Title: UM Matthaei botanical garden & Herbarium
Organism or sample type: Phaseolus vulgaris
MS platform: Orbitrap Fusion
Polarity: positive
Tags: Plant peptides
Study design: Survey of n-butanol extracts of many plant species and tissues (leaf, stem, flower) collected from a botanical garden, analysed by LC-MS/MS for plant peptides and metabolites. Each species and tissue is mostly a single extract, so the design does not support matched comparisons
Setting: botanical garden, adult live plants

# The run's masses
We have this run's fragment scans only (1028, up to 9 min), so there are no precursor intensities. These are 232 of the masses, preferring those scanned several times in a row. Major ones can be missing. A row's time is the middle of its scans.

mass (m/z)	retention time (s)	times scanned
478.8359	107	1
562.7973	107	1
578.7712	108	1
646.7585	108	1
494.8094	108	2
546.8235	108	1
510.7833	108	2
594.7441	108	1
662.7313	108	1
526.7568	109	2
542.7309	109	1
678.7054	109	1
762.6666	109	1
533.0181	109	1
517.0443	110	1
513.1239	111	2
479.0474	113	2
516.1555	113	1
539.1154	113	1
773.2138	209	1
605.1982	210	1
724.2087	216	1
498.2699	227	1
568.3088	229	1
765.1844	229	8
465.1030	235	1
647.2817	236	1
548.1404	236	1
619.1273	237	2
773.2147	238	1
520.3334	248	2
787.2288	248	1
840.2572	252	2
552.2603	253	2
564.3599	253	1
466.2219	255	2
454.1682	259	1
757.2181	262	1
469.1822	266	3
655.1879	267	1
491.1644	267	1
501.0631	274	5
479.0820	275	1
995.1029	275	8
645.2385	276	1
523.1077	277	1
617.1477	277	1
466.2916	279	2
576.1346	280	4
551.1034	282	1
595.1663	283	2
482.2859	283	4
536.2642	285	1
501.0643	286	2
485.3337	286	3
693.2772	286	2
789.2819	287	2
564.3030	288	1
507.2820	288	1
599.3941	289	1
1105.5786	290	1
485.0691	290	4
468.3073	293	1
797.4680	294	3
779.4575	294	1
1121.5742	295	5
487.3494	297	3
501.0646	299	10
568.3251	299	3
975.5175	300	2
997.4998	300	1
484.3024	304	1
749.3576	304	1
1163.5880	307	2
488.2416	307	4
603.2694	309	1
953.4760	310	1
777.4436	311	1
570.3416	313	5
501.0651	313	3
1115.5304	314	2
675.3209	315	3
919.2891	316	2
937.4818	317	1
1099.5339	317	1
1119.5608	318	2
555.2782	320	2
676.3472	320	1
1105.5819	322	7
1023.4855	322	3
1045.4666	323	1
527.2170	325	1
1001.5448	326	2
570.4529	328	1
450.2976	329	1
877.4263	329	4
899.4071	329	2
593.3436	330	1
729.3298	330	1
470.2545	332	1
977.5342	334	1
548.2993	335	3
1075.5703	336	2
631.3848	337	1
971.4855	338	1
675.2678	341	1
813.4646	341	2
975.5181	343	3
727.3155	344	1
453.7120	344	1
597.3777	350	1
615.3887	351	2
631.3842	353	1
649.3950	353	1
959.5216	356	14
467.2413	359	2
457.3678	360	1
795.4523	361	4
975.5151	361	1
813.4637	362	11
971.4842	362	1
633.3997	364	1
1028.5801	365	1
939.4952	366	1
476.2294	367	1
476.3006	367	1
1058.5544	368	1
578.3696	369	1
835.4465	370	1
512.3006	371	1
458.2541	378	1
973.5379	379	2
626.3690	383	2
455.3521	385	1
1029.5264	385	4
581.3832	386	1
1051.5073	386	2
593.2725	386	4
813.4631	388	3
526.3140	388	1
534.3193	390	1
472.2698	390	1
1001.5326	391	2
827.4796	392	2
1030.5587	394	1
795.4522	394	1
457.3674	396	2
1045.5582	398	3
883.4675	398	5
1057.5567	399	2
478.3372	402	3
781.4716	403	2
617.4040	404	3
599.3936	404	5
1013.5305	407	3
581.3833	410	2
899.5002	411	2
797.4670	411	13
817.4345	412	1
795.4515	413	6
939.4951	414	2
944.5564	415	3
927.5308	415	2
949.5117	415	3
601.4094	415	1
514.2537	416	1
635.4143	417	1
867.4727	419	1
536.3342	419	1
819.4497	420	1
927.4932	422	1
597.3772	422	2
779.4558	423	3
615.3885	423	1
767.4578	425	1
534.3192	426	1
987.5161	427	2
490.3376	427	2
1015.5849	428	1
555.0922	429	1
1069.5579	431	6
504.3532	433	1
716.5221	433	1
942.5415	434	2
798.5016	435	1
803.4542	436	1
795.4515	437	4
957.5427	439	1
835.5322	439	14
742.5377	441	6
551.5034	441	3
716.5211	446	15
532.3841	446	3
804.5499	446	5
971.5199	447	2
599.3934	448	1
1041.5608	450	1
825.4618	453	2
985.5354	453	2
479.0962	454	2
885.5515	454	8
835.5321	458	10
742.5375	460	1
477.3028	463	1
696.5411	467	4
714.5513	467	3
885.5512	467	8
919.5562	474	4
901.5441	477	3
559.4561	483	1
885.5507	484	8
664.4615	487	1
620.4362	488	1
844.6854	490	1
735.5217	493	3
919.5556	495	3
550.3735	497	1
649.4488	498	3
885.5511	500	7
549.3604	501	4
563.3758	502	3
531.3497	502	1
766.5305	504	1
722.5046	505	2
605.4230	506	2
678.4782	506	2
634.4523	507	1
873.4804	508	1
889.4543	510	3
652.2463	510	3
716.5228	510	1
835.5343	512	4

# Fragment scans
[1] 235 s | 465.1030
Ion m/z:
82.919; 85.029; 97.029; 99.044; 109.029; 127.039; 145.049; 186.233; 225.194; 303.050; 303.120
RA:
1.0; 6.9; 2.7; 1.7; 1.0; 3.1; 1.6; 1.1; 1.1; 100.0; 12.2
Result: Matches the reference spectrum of Hyperoside. Formula C21H20O12, ion [M+H]+, structure O=c1c(OC2OC(CO)C(O)C(O)C2O)c(-c2ccc(O)c(O)c2)oc2cc(O)cc(O)c12. The spectrum does not separate it from Isoquercitroside (O=c1c(OC2OC(C(O)CO)C(O)C2O)c(-c2ccc(O)c(O)c2)oc2cc(O)cc(O)c12). Class: Flavonoids.
Peak assignments: 303.050 C15H11O7+ loss of C6H10O5; 145.049 C6H9O4+; 127.039 C6H7O3+; 109.029 C6H5O2+; 99.044 C5H7O2+; 97.029 C5H5O2+; 85.029 C4H5O2+

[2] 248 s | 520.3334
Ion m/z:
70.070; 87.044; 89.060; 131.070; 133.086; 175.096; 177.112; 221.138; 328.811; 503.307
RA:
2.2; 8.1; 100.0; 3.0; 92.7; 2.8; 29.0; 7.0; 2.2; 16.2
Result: [M+NH4]+, C22H46O12, OCCOCCOCCOCCOCCOCCOCCOCCOCCOCCOCCO, undecaethylene glycol [level 2]. Class: Organic oxygen compounds / Organooxygen compounds.
Peak assignments: 503.307 C22H47O12+ loss of NH3; 221.138 C10H21O5+ (*CCOCCOCCOCCOCCO); 177.112 C8H17O4+ (*CCOCCOCCOCCO); 175.096 C8H15O4+; 133.086 C6H13O3+ (*CCOCCOCCO); 131.070 C6H11O3+; 89.060 C4H9O2+ (*CCOCCO); 87.044 C4H7O2+

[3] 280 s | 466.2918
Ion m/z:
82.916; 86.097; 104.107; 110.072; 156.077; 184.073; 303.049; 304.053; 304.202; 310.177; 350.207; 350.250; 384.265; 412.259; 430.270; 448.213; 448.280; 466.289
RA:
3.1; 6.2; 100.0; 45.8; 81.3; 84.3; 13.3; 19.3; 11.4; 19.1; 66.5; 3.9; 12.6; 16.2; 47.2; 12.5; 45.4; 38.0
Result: Level 3: LPC 14:1 | C22H44NO7P | [M+H]+.
Peak assignments: 466.289 C22H45NO7P+ (precursor); 448.280 C22H43NO6P+ loss of H2O; 430.270 C22H41NO5P+ loss of 2 H2O; 384.265 C21H39NO3P+; 310.177 C13H29NO5P+ loss of C9H16O2; 184.073 C5H15NO4P+; 104.107 C5H14NO+; 86.097 C5H12N+

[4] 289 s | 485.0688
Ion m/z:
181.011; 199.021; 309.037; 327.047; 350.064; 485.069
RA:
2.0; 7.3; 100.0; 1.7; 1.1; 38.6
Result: [M+Na]+ of C21H18O12; a weak lead is Kaempferol 3-glucuronide, O=C(O)C1OC(Oc2c(-c3ccc(O)cc3)oc3cc(O)cc(O)c3c2=O)C(O)C(O)C1O or something close to it. Class: Flavonoids.
Peak assignments: 485.069 C21H18NaO12+ (precursor); 309.037 C15H10NaO6+ loss of C6H8O6; 199.021 C6H8NaO6+

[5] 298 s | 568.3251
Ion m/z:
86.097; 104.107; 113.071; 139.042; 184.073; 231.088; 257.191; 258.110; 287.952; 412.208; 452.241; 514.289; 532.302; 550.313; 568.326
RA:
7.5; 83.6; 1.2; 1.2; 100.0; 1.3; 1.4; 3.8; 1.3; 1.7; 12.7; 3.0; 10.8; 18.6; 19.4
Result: Tentatively the lipid PC 18:1;O2 (C26H50NO10P, [M+H]+).
Peak assignments: 568.326 C26H51NO10P+ (precursor); 550.313 C26H49NO9P+ loss of H2O; 532.302 C26H47NO8P+ loss of 2 H2O; 452.241 C20H39NO8P+ loss of C6H12O2; 184.073 C5H15NO4P+; 104.107 C5H14NO+; 86.097 C5H12N+

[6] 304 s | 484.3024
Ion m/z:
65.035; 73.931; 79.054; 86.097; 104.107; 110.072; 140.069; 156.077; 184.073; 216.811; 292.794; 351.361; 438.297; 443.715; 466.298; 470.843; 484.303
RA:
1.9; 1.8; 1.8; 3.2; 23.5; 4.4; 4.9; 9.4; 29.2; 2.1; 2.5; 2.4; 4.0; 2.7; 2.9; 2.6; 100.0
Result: Tentatively the lipid LPC 14:0;O (C22H46NO8P, [M+H]+).
Peak assignments: 484.303 C22H47NO8P+ (precursor); 438.297 C21H45NO6P+ loss of CH2O2; 184.073 C5H15NO4P+; 104.107 C5H14NO+; 86.097 C5H12N+; 79.054 C6H7+

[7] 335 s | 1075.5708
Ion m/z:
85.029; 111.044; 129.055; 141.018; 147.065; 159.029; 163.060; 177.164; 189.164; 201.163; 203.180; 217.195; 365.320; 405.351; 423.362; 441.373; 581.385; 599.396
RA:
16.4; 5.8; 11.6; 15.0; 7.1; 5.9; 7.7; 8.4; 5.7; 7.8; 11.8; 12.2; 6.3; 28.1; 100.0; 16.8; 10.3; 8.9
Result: [M+H]+ of C53H86O22; probably CC1OC(OC2CC(C)(C)CC3C4=CCC5C6(C)CCC(OC7OC(C(=O)O)C(O)C(O)C7OC7OC(CO)C(O)C(O)C7OC7OCC(O)C(O)C7O)C(C)(CO)C6CCC5(C)C4(C)CCC23C)C(O)C(O)C1O or a near isomer.
Peak assignments: 599.396 C36H55O7+; 441.373 C30H49O2+; 423.362 C30H47O+; 405.351 C30H45+; 365.320 C27H41+; 217.195 C16H25+; 203.180 C15H23+; 201.163 C15H21+; 189.164 C14H21+; 177.164 C13H21+; 163.060 C6H11O5+; 159.029 C6H7O5+; 147.065 C6H11O4+; 141.018 C6H5O4+; 129.055 C6H9O3+; 111.044 C6H7O2+; 85.029 C4H5O2+

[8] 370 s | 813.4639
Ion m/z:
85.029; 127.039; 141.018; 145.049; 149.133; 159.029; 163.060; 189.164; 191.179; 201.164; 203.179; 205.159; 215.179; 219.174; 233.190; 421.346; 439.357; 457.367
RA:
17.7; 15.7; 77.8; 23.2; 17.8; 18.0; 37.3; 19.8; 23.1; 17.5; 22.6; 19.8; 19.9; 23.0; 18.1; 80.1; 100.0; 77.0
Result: [M+H]+ of C42H68O15; a weak lead is Kudzusaponin SA1, CC1(C)CC2C3=CCC4C5(C)CCC(OC6OC(C(=O)O)C(O)C(O)C6OC6OC(CO)C(O)C(O)C6O)C(C)(CO)C5CCC4(C)C3(C)CCC2(C)C(O)C1O or something close to it.
Chance of each structure for C42H68O15 [M+H]+: Kudzusaponin SA1, CC1(C)CC2C3=CCC4C5(C)CCC(OC6OC(C(=O)O)C(O)C(O)C6OC6OC(CO)C(O)C(O)C6O)C(C)(CO)C5CCC4(C)C3(C)CCC2(C)C(O)C1O: 0.16; none of these: 0.84
Peak assignments: 457.367 C30H49O3+; 439.357 C30H47O2+; 421.346 C30H45O+; 233.190 C16H25O+; 219.174 C15H23O+; 215.179 C16H23+; 205.159 C14H21O+; 203.179 C15H23+; 201.164 C15H21+; 191.179 C14H23+; 189.164 C14H21+; 163.060 C6H11O5+; 159.029 C6H7O5+; 149.133 C11H17+; 145.049 C6H9O4+; 141.018 C6H5O4+; 127.039 C6H7O3+; 85.029 C4H5O2+

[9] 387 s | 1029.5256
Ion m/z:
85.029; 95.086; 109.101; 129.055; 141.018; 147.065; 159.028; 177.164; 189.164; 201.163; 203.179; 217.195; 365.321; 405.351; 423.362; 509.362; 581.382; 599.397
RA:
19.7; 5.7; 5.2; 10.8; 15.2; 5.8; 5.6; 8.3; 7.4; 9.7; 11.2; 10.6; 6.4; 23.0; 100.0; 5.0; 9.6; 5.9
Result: [M+H]+ of C51H80O21; probably Pisumsaponin I, CC1OC(OC2C(OC3C(OC4CCC5(C)C(CCC6(C)C5CC=C5C7CC(C)(C)CC(OC(=O)CC(=O)O)C7(C)CCC56C)C4(C)CO)OC(C(=O)O)C(O)C3O)OC(CO)C(O)C2O)C(O)C(O)C1O or a near isomer. Class: Prenol lipids.
Chance of each structure for C51H80O21 [M+H]+: Pisumsaponin I, CC1OC(OC2C(OC3C(OC4CCC5(C)C(CCC6(C)C5CC=C5C7CC(C)(C)CC(OC(=O)CC(=O)O)C7(C)CCC56C)C4(C)CO)OC(C(=O)O)C(O)C3O)OC(CO)C(O)C2O)C(O)C(O)C1O: 0.08; 3-(4'O-Malonyl)Rha(1-2)Gal(1-2)GluA-Soyasaponenol B( NMR), CC1OC(OC2C(OC3C(OC4CCC5(C)C(CCC6(C)C5CC=C5C7CC(C)(C)CC(O)C7(C)CCC56C)C4(C)CO)OC(C(=O)O)C(O)C3O)OC(CO)C(O)C2O)C(O)C(O)C1OC(=O)CC(=O)O: 0.06; none of these: 0.86
Peak assignments: 581.382 C36H53O6+; 509.362 C33H49O4+; 423.362 C30H47O+; 405.351 C30H45+; 365.321 C27H41+; 217.195 C16H25+; 203.179 C15H23+; 201.163 C15H21+; 189.164 C14H21+; 177.164 C13H21+; 159.028 C6H7O5+; 147.065 C6H11O4+; 141.018 C6H5O4+; 129.055 C6H9O3+; 109.101 C8H13+; 95.086 C7H11+; 85.029 C4H5O2+

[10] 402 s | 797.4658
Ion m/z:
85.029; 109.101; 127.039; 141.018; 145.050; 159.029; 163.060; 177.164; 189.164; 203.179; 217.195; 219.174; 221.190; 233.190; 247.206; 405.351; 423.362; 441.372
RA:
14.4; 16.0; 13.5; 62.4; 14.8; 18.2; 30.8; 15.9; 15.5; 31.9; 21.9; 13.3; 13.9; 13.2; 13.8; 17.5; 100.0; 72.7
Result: [M+H]+ of C42H68O14; a weak lead is Soyasaponin III, CC1(C)CC(O)C2(C)CCC3(C)C(=CCC4C5(C)CCC(OC6OC(C(=O)O)C(O)C(O)C6OC6OC(CO)C(O)C(O)C6O)C(C)(CO)C5CCC43C)C2C1 or something close to it. Class: Prenol lipids.
Peak assignments: 441.372 C30H49O2+; 423.362 C30H47O+; 405.351 C30H45+; 247.206 C17H27O+; 233.190 C16H25O+; 221.190 C15H25O+; 219.174 C15H23O+; 217.195 C16H25+; 203.179 C15H23+; 189.164 C14H21+; 177.164 C13H21+; 163.060 C6H11O5+; 159.029 C6H7O5+; 145.050 C6H9O4+; 141.018 C6H5O4+; 127.039 C6H7O3+; 109.101 C8H13+; 85.029 C4H5O2+

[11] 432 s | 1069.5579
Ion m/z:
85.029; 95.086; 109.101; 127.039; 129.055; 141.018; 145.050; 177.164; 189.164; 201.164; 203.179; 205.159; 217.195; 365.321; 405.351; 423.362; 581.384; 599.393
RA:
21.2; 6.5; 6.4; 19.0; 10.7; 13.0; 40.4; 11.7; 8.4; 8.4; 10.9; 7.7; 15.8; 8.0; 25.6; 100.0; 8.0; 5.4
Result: [M+H]+ of C54H84O21; probably Soyasaponin bg, CC1=C(O)C(=O)CC(OC2CC(C)(C)CC3C4=CCC5C6(C)CCC(OC7OC(C(=O)O)C(O)C(O)C7OC7OC(CO)C(O)C(O)C7OC7OC(C)C(O)C(O)C7O)C(C)(CO)C6CCC5(C)C4(C)CCC23C)O1 or a near isomer.
Chance of each structure: Soyasaponin bg, CC1=C(O)C(=O)CC(OC2CC(C)(C)CC3C4=CCC5C6(C)CCC(OC7OC(C(=O)O)C(O)C(O)C7OC7OC(CO)C(O)C(O)C7OC7OC(C)C(O)C(O)C7O)C(C)(CO)C6CCC5(C)C4(C)CCC23C)O1 as [M+H]+: 0.20; Primulic acid, CC1OC(OC2C(OC3CCC4(C)C(CCC5(C)C4CC=C4C6CC(C)(C)CCC6(CO)C(O)CC45C)C3(C)C)OC(C(=O)O)C(OC3OC(COC4OC(CO)C(O)C(O)C4O)C(O)C(O)C3O)C2O)C(O)C(O)C1O as [M+H-2H2O]+: 0.03; none of these: 0.77
Peak assignments: 599.393 C36H55O7+; 423.362 C30H47O+; 405.351 C30H45+; 365.321 C27H41+; 217.195 C16H25+; 205.159 C14H21O+; 203.179 C15H23+; 201.164 C15H21+; 189.164 C14H21+; 177.164 C13H21+; 145.050 C6H9O4+; 141.018 C6H5O4+; 129.055 C6H9O3+; 127.039 C6H7O3+; 109.101 C8H13+; 95.086 C7H11+; 85.029 C4H5O2+

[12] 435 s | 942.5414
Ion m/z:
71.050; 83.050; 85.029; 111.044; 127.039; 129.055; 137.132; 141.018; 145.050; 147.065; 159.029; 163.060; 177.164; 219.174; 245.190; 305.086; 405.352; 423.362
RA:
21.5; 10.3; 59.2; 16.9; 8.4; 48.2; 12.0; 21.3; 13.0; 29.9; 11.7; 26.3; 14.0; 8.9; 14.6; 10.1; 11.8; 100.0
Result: [M+NH4]+ of C48H76O17; a weak lead is CC1OC(OC2C(OC3C(OC4CCC5(C)C(CCC6(C)C5CC=C5C7CC(C)(C)CC(=O)C7(C)CCC56C)C4(C)C)OC(C(=O)O)C(O)C3O)OC(CO)C(O)C2O)C(O)C(O)C1O or something close to it. Class: Organooxygen compounds.
Chance of each structure for C48H76O17 [M+NH4]+: CC1OC(OC2C(OC3C(OC4CCC5(C)C(CCC6(C)C5CC=C5C7CC(C)(C)CC(=O)C7(C)CCC56C)C4(C)C)OC(C(=O)O)C(O)C3O)OC(CO)C(O)C2O)C(O)C(O)C1O: 0.31; none of these: 0.69
Peak assignments: 423.362 C30H47O+; 405.352 C30H45+; 305.086 C12H17O9+; 245.190 C17H25O+; 219.174 C15H23O+; 177.164 C13H21+; 163.060 C6H11O5+; 159.029 C6H7O5+; 147.065 C6H11O4+; 145.050 C6H9O4+; 141.018 C6H5O4+; 137.132 C10H17+; 129.055 C6H9O3+; 127.039 C6H7O3+; 111.044 C6H7O2+; 85.029 C4H5O2+; 83.050 C5H7O+; 71.050 C4H7O+

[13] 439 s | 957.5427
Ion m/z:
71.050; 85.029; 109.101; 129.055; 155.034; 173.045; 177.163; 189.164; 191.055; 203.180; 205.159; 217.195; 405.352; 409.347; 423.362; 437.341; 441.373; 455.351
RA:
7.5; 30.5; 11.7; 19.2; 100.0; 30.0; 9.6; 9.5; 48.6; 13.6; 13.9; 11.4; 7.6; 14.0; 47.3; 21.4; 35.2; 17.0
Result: [M+H]+ of C49H80O18; a weak lead is COC(=O)C1OC(OC2CCC3(C)C(CCC4(C)C3CC=C3C5CC(C)(C)CC(O)C5(C)CCC34C)C2(C)CO)C(OC2OC(CO)C(O)C(O)C2OC2OC(C)C(O)C(O)C2O)C(O)C1O or something close to it.
Peak assignments: 455.351 C30H47O3+; 441.373 C30H49O2+; 437.341 C30H45O2+; 423.362 C30H47O+; 409.347 C29H45O+; 405.352 C30H45+; 217.195 C16H25+; 205.159 C14H21O+; 203.180 C15H23+; 191.055 C7H11O6+; 189.164 C14H21+; 177.163 C13H21+; 173.045 C7H9O5+; 155.034 C7H7O4+; 129.055 C6H9O3+; 109.101 C8H13+; 85.029 C4H5O2+; 71.050 C4H7O+

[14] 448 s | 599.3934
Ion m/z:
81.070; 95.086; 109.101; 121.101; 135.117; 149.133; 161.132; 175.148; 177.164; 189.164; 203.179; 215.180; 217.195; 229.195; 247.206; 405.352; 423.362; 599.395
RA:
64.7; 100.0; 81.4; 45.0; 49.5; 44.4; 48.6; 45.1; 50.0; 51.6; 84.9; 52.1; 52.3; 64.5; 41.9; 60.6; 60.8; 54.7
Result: [M+H-2H2O]+ of C36H58O9; a weak lead is soyasapogenol B 3-O-beta-glucuronide, CC1(C)CC(O)C2(C)CCC3(C)C(=CCC4C5(C)CCC(OC6OC(C(=O)O)C(O)C(O)C6O)C(C)(CO)C5CCC43C)C2C1 or something close to it.
Chance of each structure for C36H58O9 [M+H-2H2O]+: soyasapogenol B 3-O-beta-glucuronide, CC1(C)CC(O)C2(C)CCC3(C)C(=CCC4C5(C)CCC(OC6OC(C(=O)O)C(O)C(O)C6O)C(C)(CO)C5CCC43C)C2C1: 0.24; none of these: 0.76
Peak assignments: 599.395 C36H55O7+ (precursor); 423.362 C30H47O+ loss of C6H8O6; 405.352 C30H45+ loss of C6H10O7; 247.206 C17H27O+; 229.195 C17H25+; 217.195 C16H25+; 215.180 C16H23+; 203.179 C15H23+; 189.164 C14H21+; 177.164 C13H21+; 175.148 C13H19+; 161.132 C12H17+; 149.133 C11H17+; 135.117 C10H15+; 121.101 C9H13+; 109.101 C8H13+; 95.086 C7H11+; 81.070 C6H9+

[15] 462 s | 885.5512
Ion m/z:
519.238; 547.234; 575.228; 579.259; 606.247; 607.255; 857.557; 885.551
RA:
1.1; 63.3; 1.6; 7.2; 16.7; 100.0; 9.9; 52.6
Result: [M+H]+ of C55H72N4O6; a weak lead is Pheophytin-b, C=Cc1c(C)c2cc3nc(c4c5[nH]c(cc6nc(cc1[nH]2)C(C=O)=C6CC)c(C)c5C(=O)C4C(=O)OC)C(CCC(=O)OCC=C(C)CCCC(C)CCCC(C)CCCC(C)C)C3C or something close to it. Class: Tetrapyrroles and derivatives.
Peak assignments: 885.551 C55H73N4O6+ (precursor); 857.557 C54H73N4O5+ loss of CO; 607.255 C35H35N4O6+; 606.247 C35H34N4O6+•; 579.259 C34H35N4O5+; 547.234 C33H31N4O4+

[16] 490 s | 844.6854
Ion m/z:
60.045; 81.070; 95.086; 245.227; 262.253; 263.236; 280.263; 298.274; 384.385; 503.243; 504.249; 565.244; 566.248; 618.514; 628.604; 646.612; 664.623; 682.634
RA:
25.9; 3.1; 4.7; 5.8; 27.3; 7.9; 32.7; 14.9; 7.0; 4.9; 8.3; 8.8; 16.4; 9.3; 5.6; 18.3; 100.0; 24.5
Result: Tentatively the lipid HexCer 42:1;O4 (C48H93NO10, [M+H]+).
Peak assignments: 682.634 C42H84NO5+ loss of C6H10O5; 664.623 C42H82NO4+ loss of C6H12O6; 646.612 C42H80NO3+ loss of C6H14O7; 384.385 C24H50NO2+; 298.274 C18H36NO2+; 280.263 C18H34NO+; 263.236 C18H31O+; 262.253 C18H32N+; 245.227 C18H29+; 95.086 C7H11+; 60.045 C2H6NO+

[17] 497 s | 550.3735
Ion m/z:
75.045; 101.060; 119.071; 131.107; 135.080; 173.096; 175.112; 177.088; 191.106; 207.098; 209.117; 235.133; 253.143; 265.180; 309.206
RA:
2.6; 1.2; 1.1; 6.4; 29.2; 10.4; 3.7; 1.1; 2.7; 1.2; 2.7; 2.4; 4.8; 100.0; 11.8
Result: [M+NH4]+ of C31H48O7; best candidate, uncertain: CCCCOCCOCC(O)COc1ccc(C(C)(C)c2ccc(OCC(O)COCCCC)cc2)cc1.
Chance of each structure for C31H48O7 [M+NH4]+: CCCCOCCOCC(O)COc1ccc(C(C)(C)c2ccc(OCC(O)COCCCC)cc2)cc1: 0.65; CC(C)COCCOCC(O)COc1ccc(C(C)(C)c2ccc(OCC(O)COCC(C)C)cc2)cc1 (in silico): 0.03; none of these: 0.32
Peak assignments: 309.206 C18H29O4+; 265.180 C16H25O3+; 253.143 C14H21O4+; 173.096 C12H13O+; 135.080 C9H11O+; 131.107 C7H15O2+

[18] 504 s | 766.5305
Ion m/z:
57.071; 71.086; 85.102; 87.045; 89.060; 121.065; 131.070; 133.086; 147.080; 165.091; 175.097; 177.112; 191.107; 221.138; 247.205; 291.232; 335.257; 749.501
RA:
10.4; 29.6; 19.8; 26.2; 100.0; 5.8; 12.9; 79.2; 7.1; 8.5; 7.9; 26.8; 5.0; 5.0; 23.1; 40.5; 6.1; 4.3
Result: [M+NH4]+ of C39H72O13; a weak lead is CCCCCCCCCc1ccc(OCCOCCOCCOCCOCCOCCOCCOCCOCCOCCOCCOCCO)cc1 or something close to it.
Chance of each structure for C39H72O13 [M+NH4]+: CCCCCCCCCc1ccc(OCCOCCOCCOCCOCCOCCOCCOCCOCCOCCOCCOCCO)cc1: 0.33; CCCCCCC(C)(C)c1ccc(OCCOCCOCCOCCOCCOCCOCCOCCOCCOCCOCCOCCO)cc1: 0.04; none of these: 0.63
Peak assignments: 749.501 C39H73O13+ loss of NH3; 335.257 C21H35O3+; 291.232 C19H31O2+; 247.205 C17H27O+; 221.138 C10H21O5+; 191.107 C12H15O2+; 177.112 C8H17O4+; 175.097 C8H15O4+; 165.091 C10H13O2+; 147.080 C10H11O+; 133.086 C6H13O3+; 131.070 C6H11O3+; 121.065 C8H9O+; 89.060 C4H9O2+; 87.045 C4H7O2+; 85.102 C6H13+; 71.086 C5H11+; 57.071 C4H9+

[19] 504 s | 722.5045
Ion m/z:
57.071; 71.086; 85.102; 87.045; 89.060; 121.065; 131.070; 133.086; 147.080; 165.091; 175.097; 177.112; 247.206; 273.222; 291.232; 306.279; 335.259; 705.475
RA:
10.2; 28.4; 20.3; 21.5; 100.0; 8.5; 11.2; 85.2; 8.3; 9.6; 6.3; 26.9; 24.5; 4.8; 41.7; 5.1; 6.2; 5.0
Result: [M+NH4]+ of C37H68O12; a weak lead is CCCCCCCCCc1ccc(OCCOCCOCCOCCOCCOCCOCCOCCOCCOCCOCCO)cc1 or something close to it.
Chance of each structure for C37H68O12 [M+NH4]+: CCCCCCCCCc1ccc(OCCOCCOCCOCCOCCOCCOCCOCCOCCOCCOCCO)cc1: 0.37; CCCCCCC(C)(C)c1ccc(OCCOCCOCCOCCOCCOCCOCCOCCOCCOCCOCCO)cc1: 0.11; CCC(C)CCC(CC)c1ccc(OCCOCCOCCOCCOCCOCCOCCOCCOCCOCCOCCO)cc1: 0.06; none of these: 0.46
Peak assignments: 705.475 C37H69O12+ loss of NH3; 335.259 C21H35O3+; 306.279 C20H36NO+; 291.232 C19H31O2+; 273.222 C19H29O+; 247.206 C17H27O+; 177.112 C8H17O4+; 175.097 C8H15O4+; 165.091 C10H13O2+; 147.080 C10H11O+; 133.086 C6H13O3+; 131.070 C6H11O3+; 121.065 C8H9O+; 89.060 C4H9O2+; 87.045 C4H7O2+; 85.102 C6H13+; 71.086 C5H11+; 57.071 C4H9+

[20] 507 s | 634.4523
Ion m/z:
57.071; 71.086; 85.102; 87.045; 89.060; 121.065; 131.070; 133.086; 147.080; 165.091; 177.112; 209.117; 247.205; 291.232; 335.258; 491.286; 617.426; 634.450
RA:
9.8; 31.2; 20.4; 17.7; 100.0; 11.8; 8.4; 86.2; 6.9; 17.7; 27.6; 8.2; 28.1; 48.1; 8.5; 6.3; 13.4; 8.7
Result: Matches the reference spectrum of Nonoxynol-9. Formula C33H60O10, ion [M+NH4]+, structure CCCCCCCCCc1ccc(OCCOCCOCCOCCOCCOCCOCCOCCOCCO)cc1. Class: Benzenoids / Phenol ethers.
Peak assignments: 634.450 C33H64NO10+ (precursor); 617.426 C33H61O10+ loss of NH3; 491.286 C24H43O10+ (*c1ccc(OCCOCCOCCOCCOCCOCCOCCOCCOCCO)cc1); 335.258 C21H35O3+ (*CCOCCOCCOc1ccc(CCCCCCCCC)cc1); 291.232 C19H31O2+ (*CCOCCOc1ccc(CCCCCCCCC)cc1); 247.205 C17H27O+ (*CCOc1ccc(CCCCCCCCC)cc1); 209.117 C12H17O3+; 177.112 C8H17O4+ (*CCOCCOCCOCCO); 165.091 C10H13O2+; 147.080 C10H11O+; 133.086 C6H13O3+ (*CCOCCOCCO); 131.070 C6H11O3+; 121.065 C8H9O+; 89.060 C4H9O2+ (*CCOCCO); 87.045 C4H7O2+; 85.102 C6H13+ (*CCCCCC); 71.086 C5H11+ (*CCCCC); 57.071 C4H9+ (*CCCC)

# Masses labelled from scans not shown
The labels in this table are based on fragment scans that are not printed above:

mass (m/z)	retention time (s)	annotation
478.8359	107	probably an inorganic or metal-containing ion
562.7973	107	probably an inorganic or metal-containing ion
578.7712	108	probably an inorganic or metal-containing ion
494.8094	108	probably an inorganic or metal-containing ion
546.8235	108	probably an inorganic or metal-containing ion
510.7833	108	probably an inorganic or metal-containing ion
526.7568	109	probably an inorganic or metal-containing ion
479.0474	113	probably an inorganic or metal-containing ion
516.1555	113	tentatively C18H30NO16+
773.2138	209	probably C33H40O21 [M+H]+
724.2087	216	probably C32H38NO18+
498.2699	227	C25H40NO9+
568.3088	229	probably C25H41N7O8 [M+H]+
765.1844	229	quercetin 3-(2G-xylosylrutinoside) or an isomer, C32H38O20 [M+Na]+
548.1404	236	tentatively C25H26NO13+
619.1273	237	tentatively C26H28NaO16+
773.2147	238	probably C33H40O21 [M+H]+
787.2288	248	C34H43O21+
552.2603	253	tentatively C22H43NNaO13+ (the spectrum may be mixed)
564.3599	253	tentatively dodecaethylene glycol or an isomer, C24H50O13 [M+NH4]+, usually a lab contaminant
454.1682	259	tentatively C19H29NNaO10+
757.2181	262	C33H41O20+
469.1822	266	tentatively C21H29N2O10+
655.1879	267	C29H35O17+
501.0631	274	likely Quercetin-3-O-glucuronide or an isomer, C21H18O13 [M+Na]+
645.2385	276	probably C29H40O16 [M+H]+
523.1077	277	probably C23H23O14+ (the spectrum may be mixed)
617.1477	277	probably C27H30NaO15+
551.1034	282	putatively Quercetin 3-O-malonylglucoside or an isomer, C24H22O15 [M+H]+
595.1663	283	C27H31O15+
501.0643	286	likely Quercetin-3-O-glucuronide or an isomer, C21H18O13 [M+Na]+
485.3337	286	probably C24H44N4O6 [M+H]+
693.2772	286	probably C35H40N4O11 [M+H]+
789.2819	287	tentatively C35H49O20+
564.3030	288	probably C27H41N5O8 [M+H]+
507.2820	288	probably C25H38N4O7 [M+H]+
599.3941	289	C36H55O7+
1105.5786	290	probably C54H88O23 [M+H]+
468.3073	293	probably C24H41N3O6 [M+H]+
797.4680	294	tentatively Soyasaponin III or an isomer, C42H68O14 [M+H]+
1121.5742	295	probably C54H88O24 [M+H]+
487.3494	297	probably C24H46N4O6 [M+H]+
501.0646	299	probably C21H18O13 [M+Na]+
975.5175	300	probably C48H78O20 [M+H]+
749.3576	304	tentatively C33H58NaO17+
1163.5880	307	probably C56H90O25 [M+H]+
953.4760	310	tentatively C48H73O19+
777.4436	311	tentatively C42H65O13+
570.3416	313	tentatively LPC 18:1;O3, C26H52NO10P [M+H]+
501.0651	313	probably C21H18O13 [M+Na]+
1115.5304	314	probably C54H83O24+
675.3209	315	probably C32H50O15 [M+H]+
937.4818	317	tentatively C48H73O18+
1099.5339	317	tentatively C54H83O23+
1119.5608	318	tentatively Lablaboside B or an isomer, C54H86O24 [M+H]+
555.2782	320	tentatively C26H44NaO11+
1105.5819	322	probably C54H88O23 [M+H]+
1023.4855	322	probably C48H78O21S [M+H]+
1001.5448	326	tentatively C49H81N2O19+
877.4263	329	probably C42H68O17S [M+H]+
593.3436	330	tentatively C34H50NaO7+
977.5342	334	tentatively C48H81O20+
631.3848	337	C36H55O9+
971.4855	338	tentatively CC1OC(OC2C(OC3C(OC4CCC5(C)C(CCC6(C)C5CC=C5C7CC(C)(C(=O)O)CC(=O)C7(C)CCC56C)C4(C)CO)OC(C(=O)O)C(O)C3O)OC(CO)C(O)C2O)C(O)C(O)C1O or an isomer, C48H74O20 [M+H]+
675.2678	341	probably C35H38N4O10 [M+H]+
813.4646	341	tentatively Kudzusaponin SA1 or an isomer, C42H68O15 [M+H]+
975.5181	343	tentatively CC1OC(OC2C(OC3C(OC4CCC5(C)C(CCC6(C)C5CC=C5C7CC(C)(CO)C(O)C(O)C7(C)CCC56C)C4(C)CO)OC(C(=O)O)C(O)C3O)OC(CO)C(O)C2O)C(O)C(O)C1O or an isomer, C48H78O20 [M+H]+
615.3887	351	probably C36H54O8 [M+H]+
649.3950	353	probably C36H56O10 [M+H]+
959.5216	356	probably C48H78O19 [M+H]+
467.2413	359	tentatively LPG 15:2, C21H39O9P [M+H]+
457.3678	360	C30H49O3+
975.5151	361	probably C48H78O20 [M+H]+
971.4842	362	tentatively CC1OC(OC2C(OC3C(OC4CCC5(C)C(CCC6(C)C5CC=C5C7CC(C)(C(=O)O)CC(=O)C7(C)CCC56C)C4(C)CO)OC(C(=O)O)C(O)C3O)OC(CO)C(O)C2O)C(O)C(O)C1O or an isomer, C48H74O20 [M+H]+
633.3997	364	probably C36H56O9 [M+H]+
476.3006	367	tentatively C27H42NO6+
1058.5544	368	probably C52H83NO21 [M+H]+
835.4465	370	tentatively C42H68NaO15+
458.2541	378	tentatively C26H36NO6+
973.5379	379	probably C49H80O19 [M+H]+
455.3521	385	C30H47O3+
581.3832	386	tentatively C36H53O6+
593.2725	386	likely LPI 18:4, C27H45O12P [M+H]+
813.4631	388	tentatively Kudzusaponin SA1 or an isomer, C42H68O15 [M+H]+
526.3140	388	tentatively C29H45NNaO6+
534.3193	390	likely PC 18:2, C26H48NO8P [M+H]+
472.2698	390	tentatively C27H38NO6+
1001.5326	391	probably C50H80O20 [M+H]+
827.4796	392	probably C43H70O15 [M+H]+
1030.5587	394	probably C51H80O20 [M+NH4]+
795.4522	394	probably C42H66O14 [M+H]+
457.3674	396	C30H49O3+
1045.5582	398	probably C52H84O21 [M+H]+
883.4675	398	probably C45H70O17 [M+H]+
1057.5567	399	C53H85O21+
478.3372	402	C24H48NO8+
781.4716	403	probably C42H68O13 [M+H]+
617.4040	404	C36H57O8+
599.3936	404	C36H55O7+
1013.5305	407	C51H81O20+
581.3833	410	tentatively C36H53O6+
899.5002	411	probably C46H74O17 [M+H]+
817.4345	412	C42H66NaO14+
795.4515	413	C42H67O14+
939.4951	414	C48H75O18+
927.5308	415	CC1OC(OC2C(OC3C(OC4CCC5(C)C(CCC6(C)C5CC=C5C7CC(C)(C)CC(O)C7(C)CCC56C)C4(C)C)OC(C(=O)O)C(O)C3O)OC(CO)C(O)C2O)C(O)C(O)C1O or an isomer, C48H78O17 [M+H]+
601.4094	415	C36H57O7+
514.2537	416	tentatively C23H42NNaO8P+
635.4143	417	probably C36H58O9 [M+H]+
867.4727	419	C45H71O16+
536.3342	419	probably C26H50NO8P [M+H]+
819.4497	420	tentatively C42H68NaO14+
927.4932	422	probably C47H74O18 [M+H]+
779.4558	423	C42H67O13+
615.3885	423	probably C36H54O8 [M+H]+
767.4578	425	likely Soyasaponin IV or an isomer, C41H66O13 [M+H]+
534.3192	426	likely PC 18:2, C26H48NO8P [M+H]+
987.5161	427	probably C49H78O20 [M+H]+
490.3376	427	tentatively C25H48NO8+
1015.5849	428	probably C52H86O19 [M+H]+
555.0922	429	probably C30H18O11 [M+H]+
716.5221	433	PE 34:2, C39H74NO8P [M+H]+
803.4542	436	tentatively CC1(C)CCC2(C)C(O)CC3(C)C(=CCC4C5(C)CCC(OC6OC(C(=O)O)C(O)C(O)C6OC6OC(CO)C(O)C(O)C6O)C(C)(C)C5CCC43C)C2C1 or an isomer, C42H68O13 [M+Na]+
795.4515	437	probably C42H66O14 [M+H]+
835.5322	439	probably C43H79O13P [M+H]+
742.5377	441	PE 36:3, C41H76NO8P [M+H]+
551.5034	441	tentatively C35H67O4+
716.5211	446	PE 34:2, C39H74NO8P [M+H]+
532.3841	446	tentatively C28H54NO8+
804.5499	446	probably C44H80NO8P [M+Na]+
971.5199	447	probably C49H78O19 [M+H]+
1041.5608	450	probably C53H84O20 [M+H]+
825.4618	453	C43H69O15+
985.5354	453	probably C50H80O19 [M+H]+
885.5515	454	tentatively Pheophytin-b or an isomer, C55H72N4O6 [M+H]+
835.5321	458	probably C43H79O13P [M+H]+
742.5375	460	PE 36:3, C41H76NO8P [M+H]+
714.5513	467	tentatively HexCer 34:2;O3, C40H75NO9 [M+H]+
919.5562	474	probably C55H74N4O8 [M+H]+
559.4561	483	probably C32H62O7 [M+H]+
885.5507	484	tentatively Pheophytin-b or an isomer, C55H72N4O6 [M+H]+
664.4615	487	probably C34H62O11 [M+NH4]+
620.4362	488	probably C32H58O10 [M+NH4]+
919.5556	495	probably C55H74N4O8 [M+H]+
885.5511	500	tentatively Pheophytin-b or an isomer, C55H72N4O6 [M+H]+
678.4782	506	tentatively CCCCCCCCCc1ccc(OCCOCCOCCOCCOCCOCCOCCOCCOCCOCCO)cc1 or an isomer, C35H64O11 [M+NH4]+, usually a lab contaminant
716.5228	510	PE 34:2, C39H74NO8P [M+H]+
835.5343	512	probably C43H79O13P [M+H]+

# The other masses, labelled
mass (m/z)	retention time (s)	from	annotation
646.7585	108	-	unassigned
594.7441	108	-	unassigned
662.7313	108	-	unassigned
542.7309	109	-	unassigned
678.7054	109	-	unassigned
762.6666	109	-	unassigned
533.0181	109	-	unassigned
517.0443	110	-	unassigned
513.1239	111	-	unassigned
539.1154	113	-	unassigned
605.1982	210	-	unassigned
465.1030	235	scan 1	putatively Hyperoside or an isomer, C21H20O12 [M+H]+
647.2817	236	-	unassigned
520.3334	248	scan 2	putatively undecaethylene glycol, C22H46O12 [M+NH4]+, usually a lab contaminant
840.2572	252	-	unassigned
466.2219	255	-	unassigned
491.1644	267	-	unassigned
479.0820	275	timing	probably [M+H]+ of the molecule that gives 501.0631 (likely Quercetin-3-O-glucuronide or an isomer)
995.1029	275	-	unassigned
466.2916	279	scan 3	LPC 14:1, C22H44NO7P [M+H]+
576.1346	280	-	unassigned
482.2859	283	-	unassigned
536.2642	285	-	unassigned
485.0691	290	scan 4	tentatively Kaempferol 3-glucuronide or an isomer, C21H18O12 [M+Na]+
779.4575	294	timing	probably [M+H-H2O]+ of the molecule that gives 797.4680 (tentatively Soyasaponin III or an isomer)
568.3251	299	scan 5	tentatively PC 18:1;O2, C26H50NO10P [M+H]+
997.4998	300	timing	probably [M+Na]+ of the molecule that gives 975.5175 (C48H78O20)
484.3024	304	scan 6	tentatively LPC 14:0;O, C22H46NO8P [M+H]+
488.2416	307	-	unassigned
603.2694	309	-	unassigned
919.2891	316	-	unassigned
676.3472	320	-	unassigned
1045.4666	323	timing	probably [M+Na]+ of the molecule that gives 1023.4855 (C48H78O21S)
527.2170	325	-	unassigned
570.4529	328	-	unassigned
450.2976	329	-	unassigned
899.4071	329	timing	probably [M+Na]+ of the molecule that gives 877.4263 (C42H68O17S)
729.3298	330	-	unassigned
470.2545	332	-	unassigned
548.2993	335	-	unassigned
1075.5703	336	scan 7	likely CC1OC(OC2CC(C)(C)CC3C4=CCC5C6(C)CCC(OC7OC(C(=O)O)C(O)C(O)C7OC7OC(CO)C(O)C(O)C7OC7OCC(O)C(O)C7O)C(C)(CO)C6CCC5(C)C4(C)CCC23C)C(O)C(O)C1O or an isomer, C53H86O22 [M+H]+
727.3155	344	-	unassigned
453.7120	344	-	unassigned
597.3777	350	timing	probably [M+H-H2O]+ of the molecule that gives 615.3887 (C36H54O8)
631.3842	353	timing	probably [M+H-H2O]+ of the molecule that gives 649.3950 (C36H56O10)
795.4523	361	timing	probably [M+H-H2O]+ of the molecule that gives 813.4637 (tentatively Kudzusaponin SA1 or an isomer)
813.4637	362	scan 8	tentatively Kudzusaponin SA1 or an isomer, C42H68O15 [M+H]+
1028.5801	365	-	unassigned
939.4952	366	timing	probably [M+H-2H2O]+ of the molecule that gives 975.5151 (C48H78O20)
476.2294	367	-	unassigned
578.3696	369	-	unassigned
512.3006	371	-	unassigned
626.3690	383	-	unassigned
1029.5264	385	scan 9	likely Pisumsaponin I or an isomer, C51H80O21 [M+H]+
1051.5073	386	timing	probably [M+Na]+ of the molecule that gives 1029.5264 (likely Pisumsaponin I or an isomer)
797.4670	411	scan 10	tentatively Soyasaponin III or an isomer, C42H68O14 [M+H]+
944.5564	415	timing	probably [M+NH4]+ of the molecule that gives 927.5308 (C48H78O17)
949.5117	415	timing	probably [M+Na]+ of the molecule that gives 927.5308 (C48H78O17)
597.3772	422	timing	probably [M+H-H2O]+ of the molecule that gives 615.3885 (C36H54O8)
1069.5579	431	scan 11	likely Soyasaponin bg or an isomer, C54H84O21 [M+H]+
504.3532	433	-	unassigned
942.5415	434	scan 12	tentatively CC1OC(OC2C(OC3C(OC4CCC5(C)C(CCC6(C)C5CC=C5C7CC(C)(C)CC(=O)C7(C)CCC56C)C4(C)C)OC(C(=O)O)C(O)C3O)OC(CO)C(O)C2O)C(O)C(O)C1O or an isomer, C48H76O17 [M+NH4]+
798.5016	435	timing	probably [M+NH4]+ of the molecule that gives 803.4542 (C42H68O13)
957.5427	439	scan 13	tentatively COC(=O)C1OC(OC2CCC3(C)C(CCC4(C)C3CC=C3C5CC(C)(C)CC(O)C5(C)CCC34C)C2(C)CO)C(OC2OC(CO)C(O)C(O)C2OC2OC(C)C(O)C(O)C2O)C(O)C1O or an isomer, C49H80O18 [M+H]+
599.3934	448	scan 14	tentatively soyasapogenol B 3-O-beta-glucuronide or an isomer, C36H58O9 [M+H-2H2O]+
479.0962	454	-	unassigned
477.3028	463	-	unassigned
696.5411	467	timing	probably [M+H-H2O]+ of the molecule that gives 714.5513 (tentatively HexCer 34:2;O3)
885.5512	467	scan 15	tentatively Pheophytin-b or an isomer, C55H72N4O6 [M+H]+
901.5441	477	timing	probably [M+H-H2O]+ of the molecule that gives 919.5562 (C55H74N4O8)
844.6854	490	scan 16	tentatively HexCer 42:1;O4, C48H93NO10 [M+H]+
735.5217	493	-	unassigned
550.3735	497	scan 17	tentatively CCCCOCCOCC(O)COc1ccc(C(C)(C)c2ccc(OCC(O)COCCCC)cc2)cc1, C31H48O7 [M+NH4]+, usually a lab contaminant
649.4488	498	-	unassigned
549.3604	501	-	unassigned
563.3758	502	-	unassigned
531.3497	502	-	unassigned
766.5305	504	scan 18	tentatively CCCCCCCCCc1ccc(OCCOCCOCCOCCOCCOCCOCCOCCOCCOCCOCCOCCO)cc1 or an isomer, C39H72O13 [M+NH4]+, usually a lab contaminant
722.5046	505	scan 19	tentatively CCCCCCCCCc1ccc(OCCOCCOCCOCCOCCOCCOCCOCCOCCOCCOCCO)cc1 or an isomer, C37H68O12 [M+NH4]+, usually a lab contaminant
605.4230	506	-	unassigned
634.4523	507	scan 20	putatively Nonoxynol-9, C33H60O10 [M+NH4]+, usually a lab contaminant
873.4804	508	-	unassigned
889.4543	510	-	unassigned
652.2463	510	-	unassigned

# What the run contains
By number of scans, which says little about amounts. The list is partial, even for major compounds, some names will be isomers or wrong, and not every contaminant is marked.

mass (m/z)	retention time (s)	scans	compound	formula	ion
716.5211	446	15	PE 34:2	C39H74NO8P	[M+H]+
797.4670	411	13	tentatively Soyasaponin III or an isomer	C42H68O14	[M+H]+
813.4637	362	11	tentatively Kudzusaponin SA1 or an isomer	C42H68O15	[M+H]+
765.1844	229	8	quercetin 3-(2G-xylosylrutinoside) or an isomer	C32H38O20	[M+Na]+
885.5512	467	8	tentatively Pheophytin-b or an isomer	C55H72N4O6	[M+H]+
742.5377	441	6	PE 36:3	C41H76NO8P	[M+H]+
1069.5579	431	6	likely Soyasaponin bg or an isomer	C54H84O21	[M+H]+
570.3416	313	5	tentatively LPC 18:1;O3	C26H52NO10P	[M+H]+
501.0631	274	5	likely Quercetin-3-O-glucuronide or an isomer	C21H18O13	[M+Na]+
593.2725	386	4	likely LPI 18:4	C27H45O12P	[M+H]+
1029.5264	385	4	likely Pisumsaponin I or an isomer	C51H80O21	[M+H]+
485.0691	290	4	tentatively Kaempferol 3-glucuronide or an isomer	C21H18O12	[M+Na]+
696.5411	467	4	tentatively HexCer 34:2;O3	C40H75NO9	probably [M+H-H2O]+
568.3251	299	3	tentatively PC 18:1;O2	C26H50NO10P	[M+H]+
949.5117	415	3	CC1OC(OC2C(OC3C(OC4CCC5(C)C(CCC6(C)C5CC=C5C7CC(C)(C)CC(O)C7(C)CCC56C)C4(C)C)OC(C(=O)O)C(O)C3O)OC(CO)C(O)C2O)C(O)C(O)C1O or an isomer	C48H78O17	probably [M+Na]+
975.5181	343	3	tentatively CC1OC(OC2C(OC3C(OC4CCC5(C)C(CCC6(C)C5CC=C5C7CC(C)(CO)C(O)C(O)C7(C)CCC56C)C4(C)CO)OC(C(=O)O)C(O)C3O)OC(CO)C(O)C2O)C(O)C(O)C1O or an isomer	C48H78O20	[M+H]+
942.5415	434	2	tentatively CC1OC(OC2C(OC3C(OC4CCC5(C)C(CCC6(C)C5CC=C5C7CC(C)(C)CC(=O)C7(C)CCC56C)C4(C)C)OC(C(=O)O)C(O)C3O)OC(CO)C(O)C2O)C(O)C(O)C1O or an isomer	C48H76O17	[M+NH4]+
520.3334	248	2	putatively undecaethylene glycol, usually a lab contaminant	C22H46O12	[M+NH4]+
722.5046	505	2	tentatively CCCCCCCCCc1ccc(OCCOCCOCCOCCOCCOCCOCCOCCOCCOCCOCCO)cc1 or an isomer, usually a lab contaminant	C37H68O12	[M+NH4]+
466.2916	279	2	LPC 14:1	C22H44NO7P	[M+H]+
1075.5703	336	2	likely CC1OC(OC2CC(C)(C)CC3C4=CCC5C6(C)CCC(OC7OC(C(=O)O)C(O)C(O)C7OC7OC(CO)C(O)C(O)C7OC7OCC(O)C(O)C7O)C(C)(CO)C6CCC5(C)C4(C)CCC23C)C(O)C(O)C1O or an isomer	C53H86O22	[M+H]+
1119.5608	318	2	tentatively Lablaboside B or an isomer	C54H86O24	[M+H]+
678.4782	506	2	tentatively CCCCCCCCCc1ccc(OCCOCCOCCOCCOCCOCCOCCOCCOCCOCCO)cc1 or an isomer, usually a lab contaminant	C35H64O11	[M+NH4]+
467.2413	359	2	tentatively LPG 15:2	C21H39O9P	[M+H]+
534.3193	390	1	likely PC 18:2	C26H48NO8P	[M+H]+
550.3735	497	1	tentatively CCCCOCCOCC(O)COc1ccc(C(C)(C)c2ccc(OCC(O)COCCCC)cc2)cc1, usually a lab contaminant	C31H48O7	[M+NH4]+
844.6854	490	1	tentatively HexCer 42:1;O4	C48H93NO10	[M+H]+
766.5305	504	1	tentatively CCCCCCCCCc1ccc(OCCOCCOCCOCCOCCOCCOCCOCCOCCOCCOCCOCCO)cc1 or an isomer, usually a lab contaminant	C39H72O13	[M+NH4]+
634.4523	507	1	putatively Nonoxynol-9, usually a lab contaminant	C33H60O10	[M+NH4]+
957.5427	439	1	tentatively COC(=O)C1OC(OC2CCC3(C)C(CCC4(C)C3CC=C3C5CC(C)(C)CC(O)C5(C)CCC34C)C2(C)CO)C(OC2OC(CO)C(O)C(O)C2OC2OC(C)C(O)C(O)C2O)C(O)C1O or an isomer	C49H80O18	[M+H]+
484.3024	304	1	tentatively LPC 14:0;O	C22H46NO8P	[M+H]+
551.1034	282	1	putatively Quercetin 3-O-malonylglucoside or an isomer	C24H22O15	[M+H]+
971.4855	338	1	tentatively CC1OC(OC2C(OC3C(OC4CCC5(C)C(CCC6(C)C5CC=C5C7CC(C)(C(=O)O)CC(=O)C7(C)CCC56C)C4(C)CO)OC(C(=O)O)C(O)C3O)OC(CO)C(O)C2O)C(O)C(O)C1O or an isomer	C48H74O20	[M+H]+
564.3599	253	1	tentatively dodecaethylene glycol or an isomer, usually a lab contaminant	C24H50O13	[M+NH4]+
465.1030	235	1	putatively Hyperoside or an isomer	C21H20O12	[M+H]+
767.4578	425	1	likely Soyasaponin IV or an isomer	C41H66O13	[M+H]+
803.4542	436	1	tentatively CC1(C)CCC2(C)C(O)CC3(C)C(=CCC4C5(C)CCC(OC6OC(C(=O)O)C(O)C(O)C6OC6OC(CO)C(O)C(O)C6O)C(C)(C)C5CCC43C)C2C1 or an isomer	C42H68O13	[M+Na]+
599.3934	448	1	tentatively soyasapogenol B 3-O-beta-glucuronide or an isomer	C36H58O9	[M+H-2H2O]+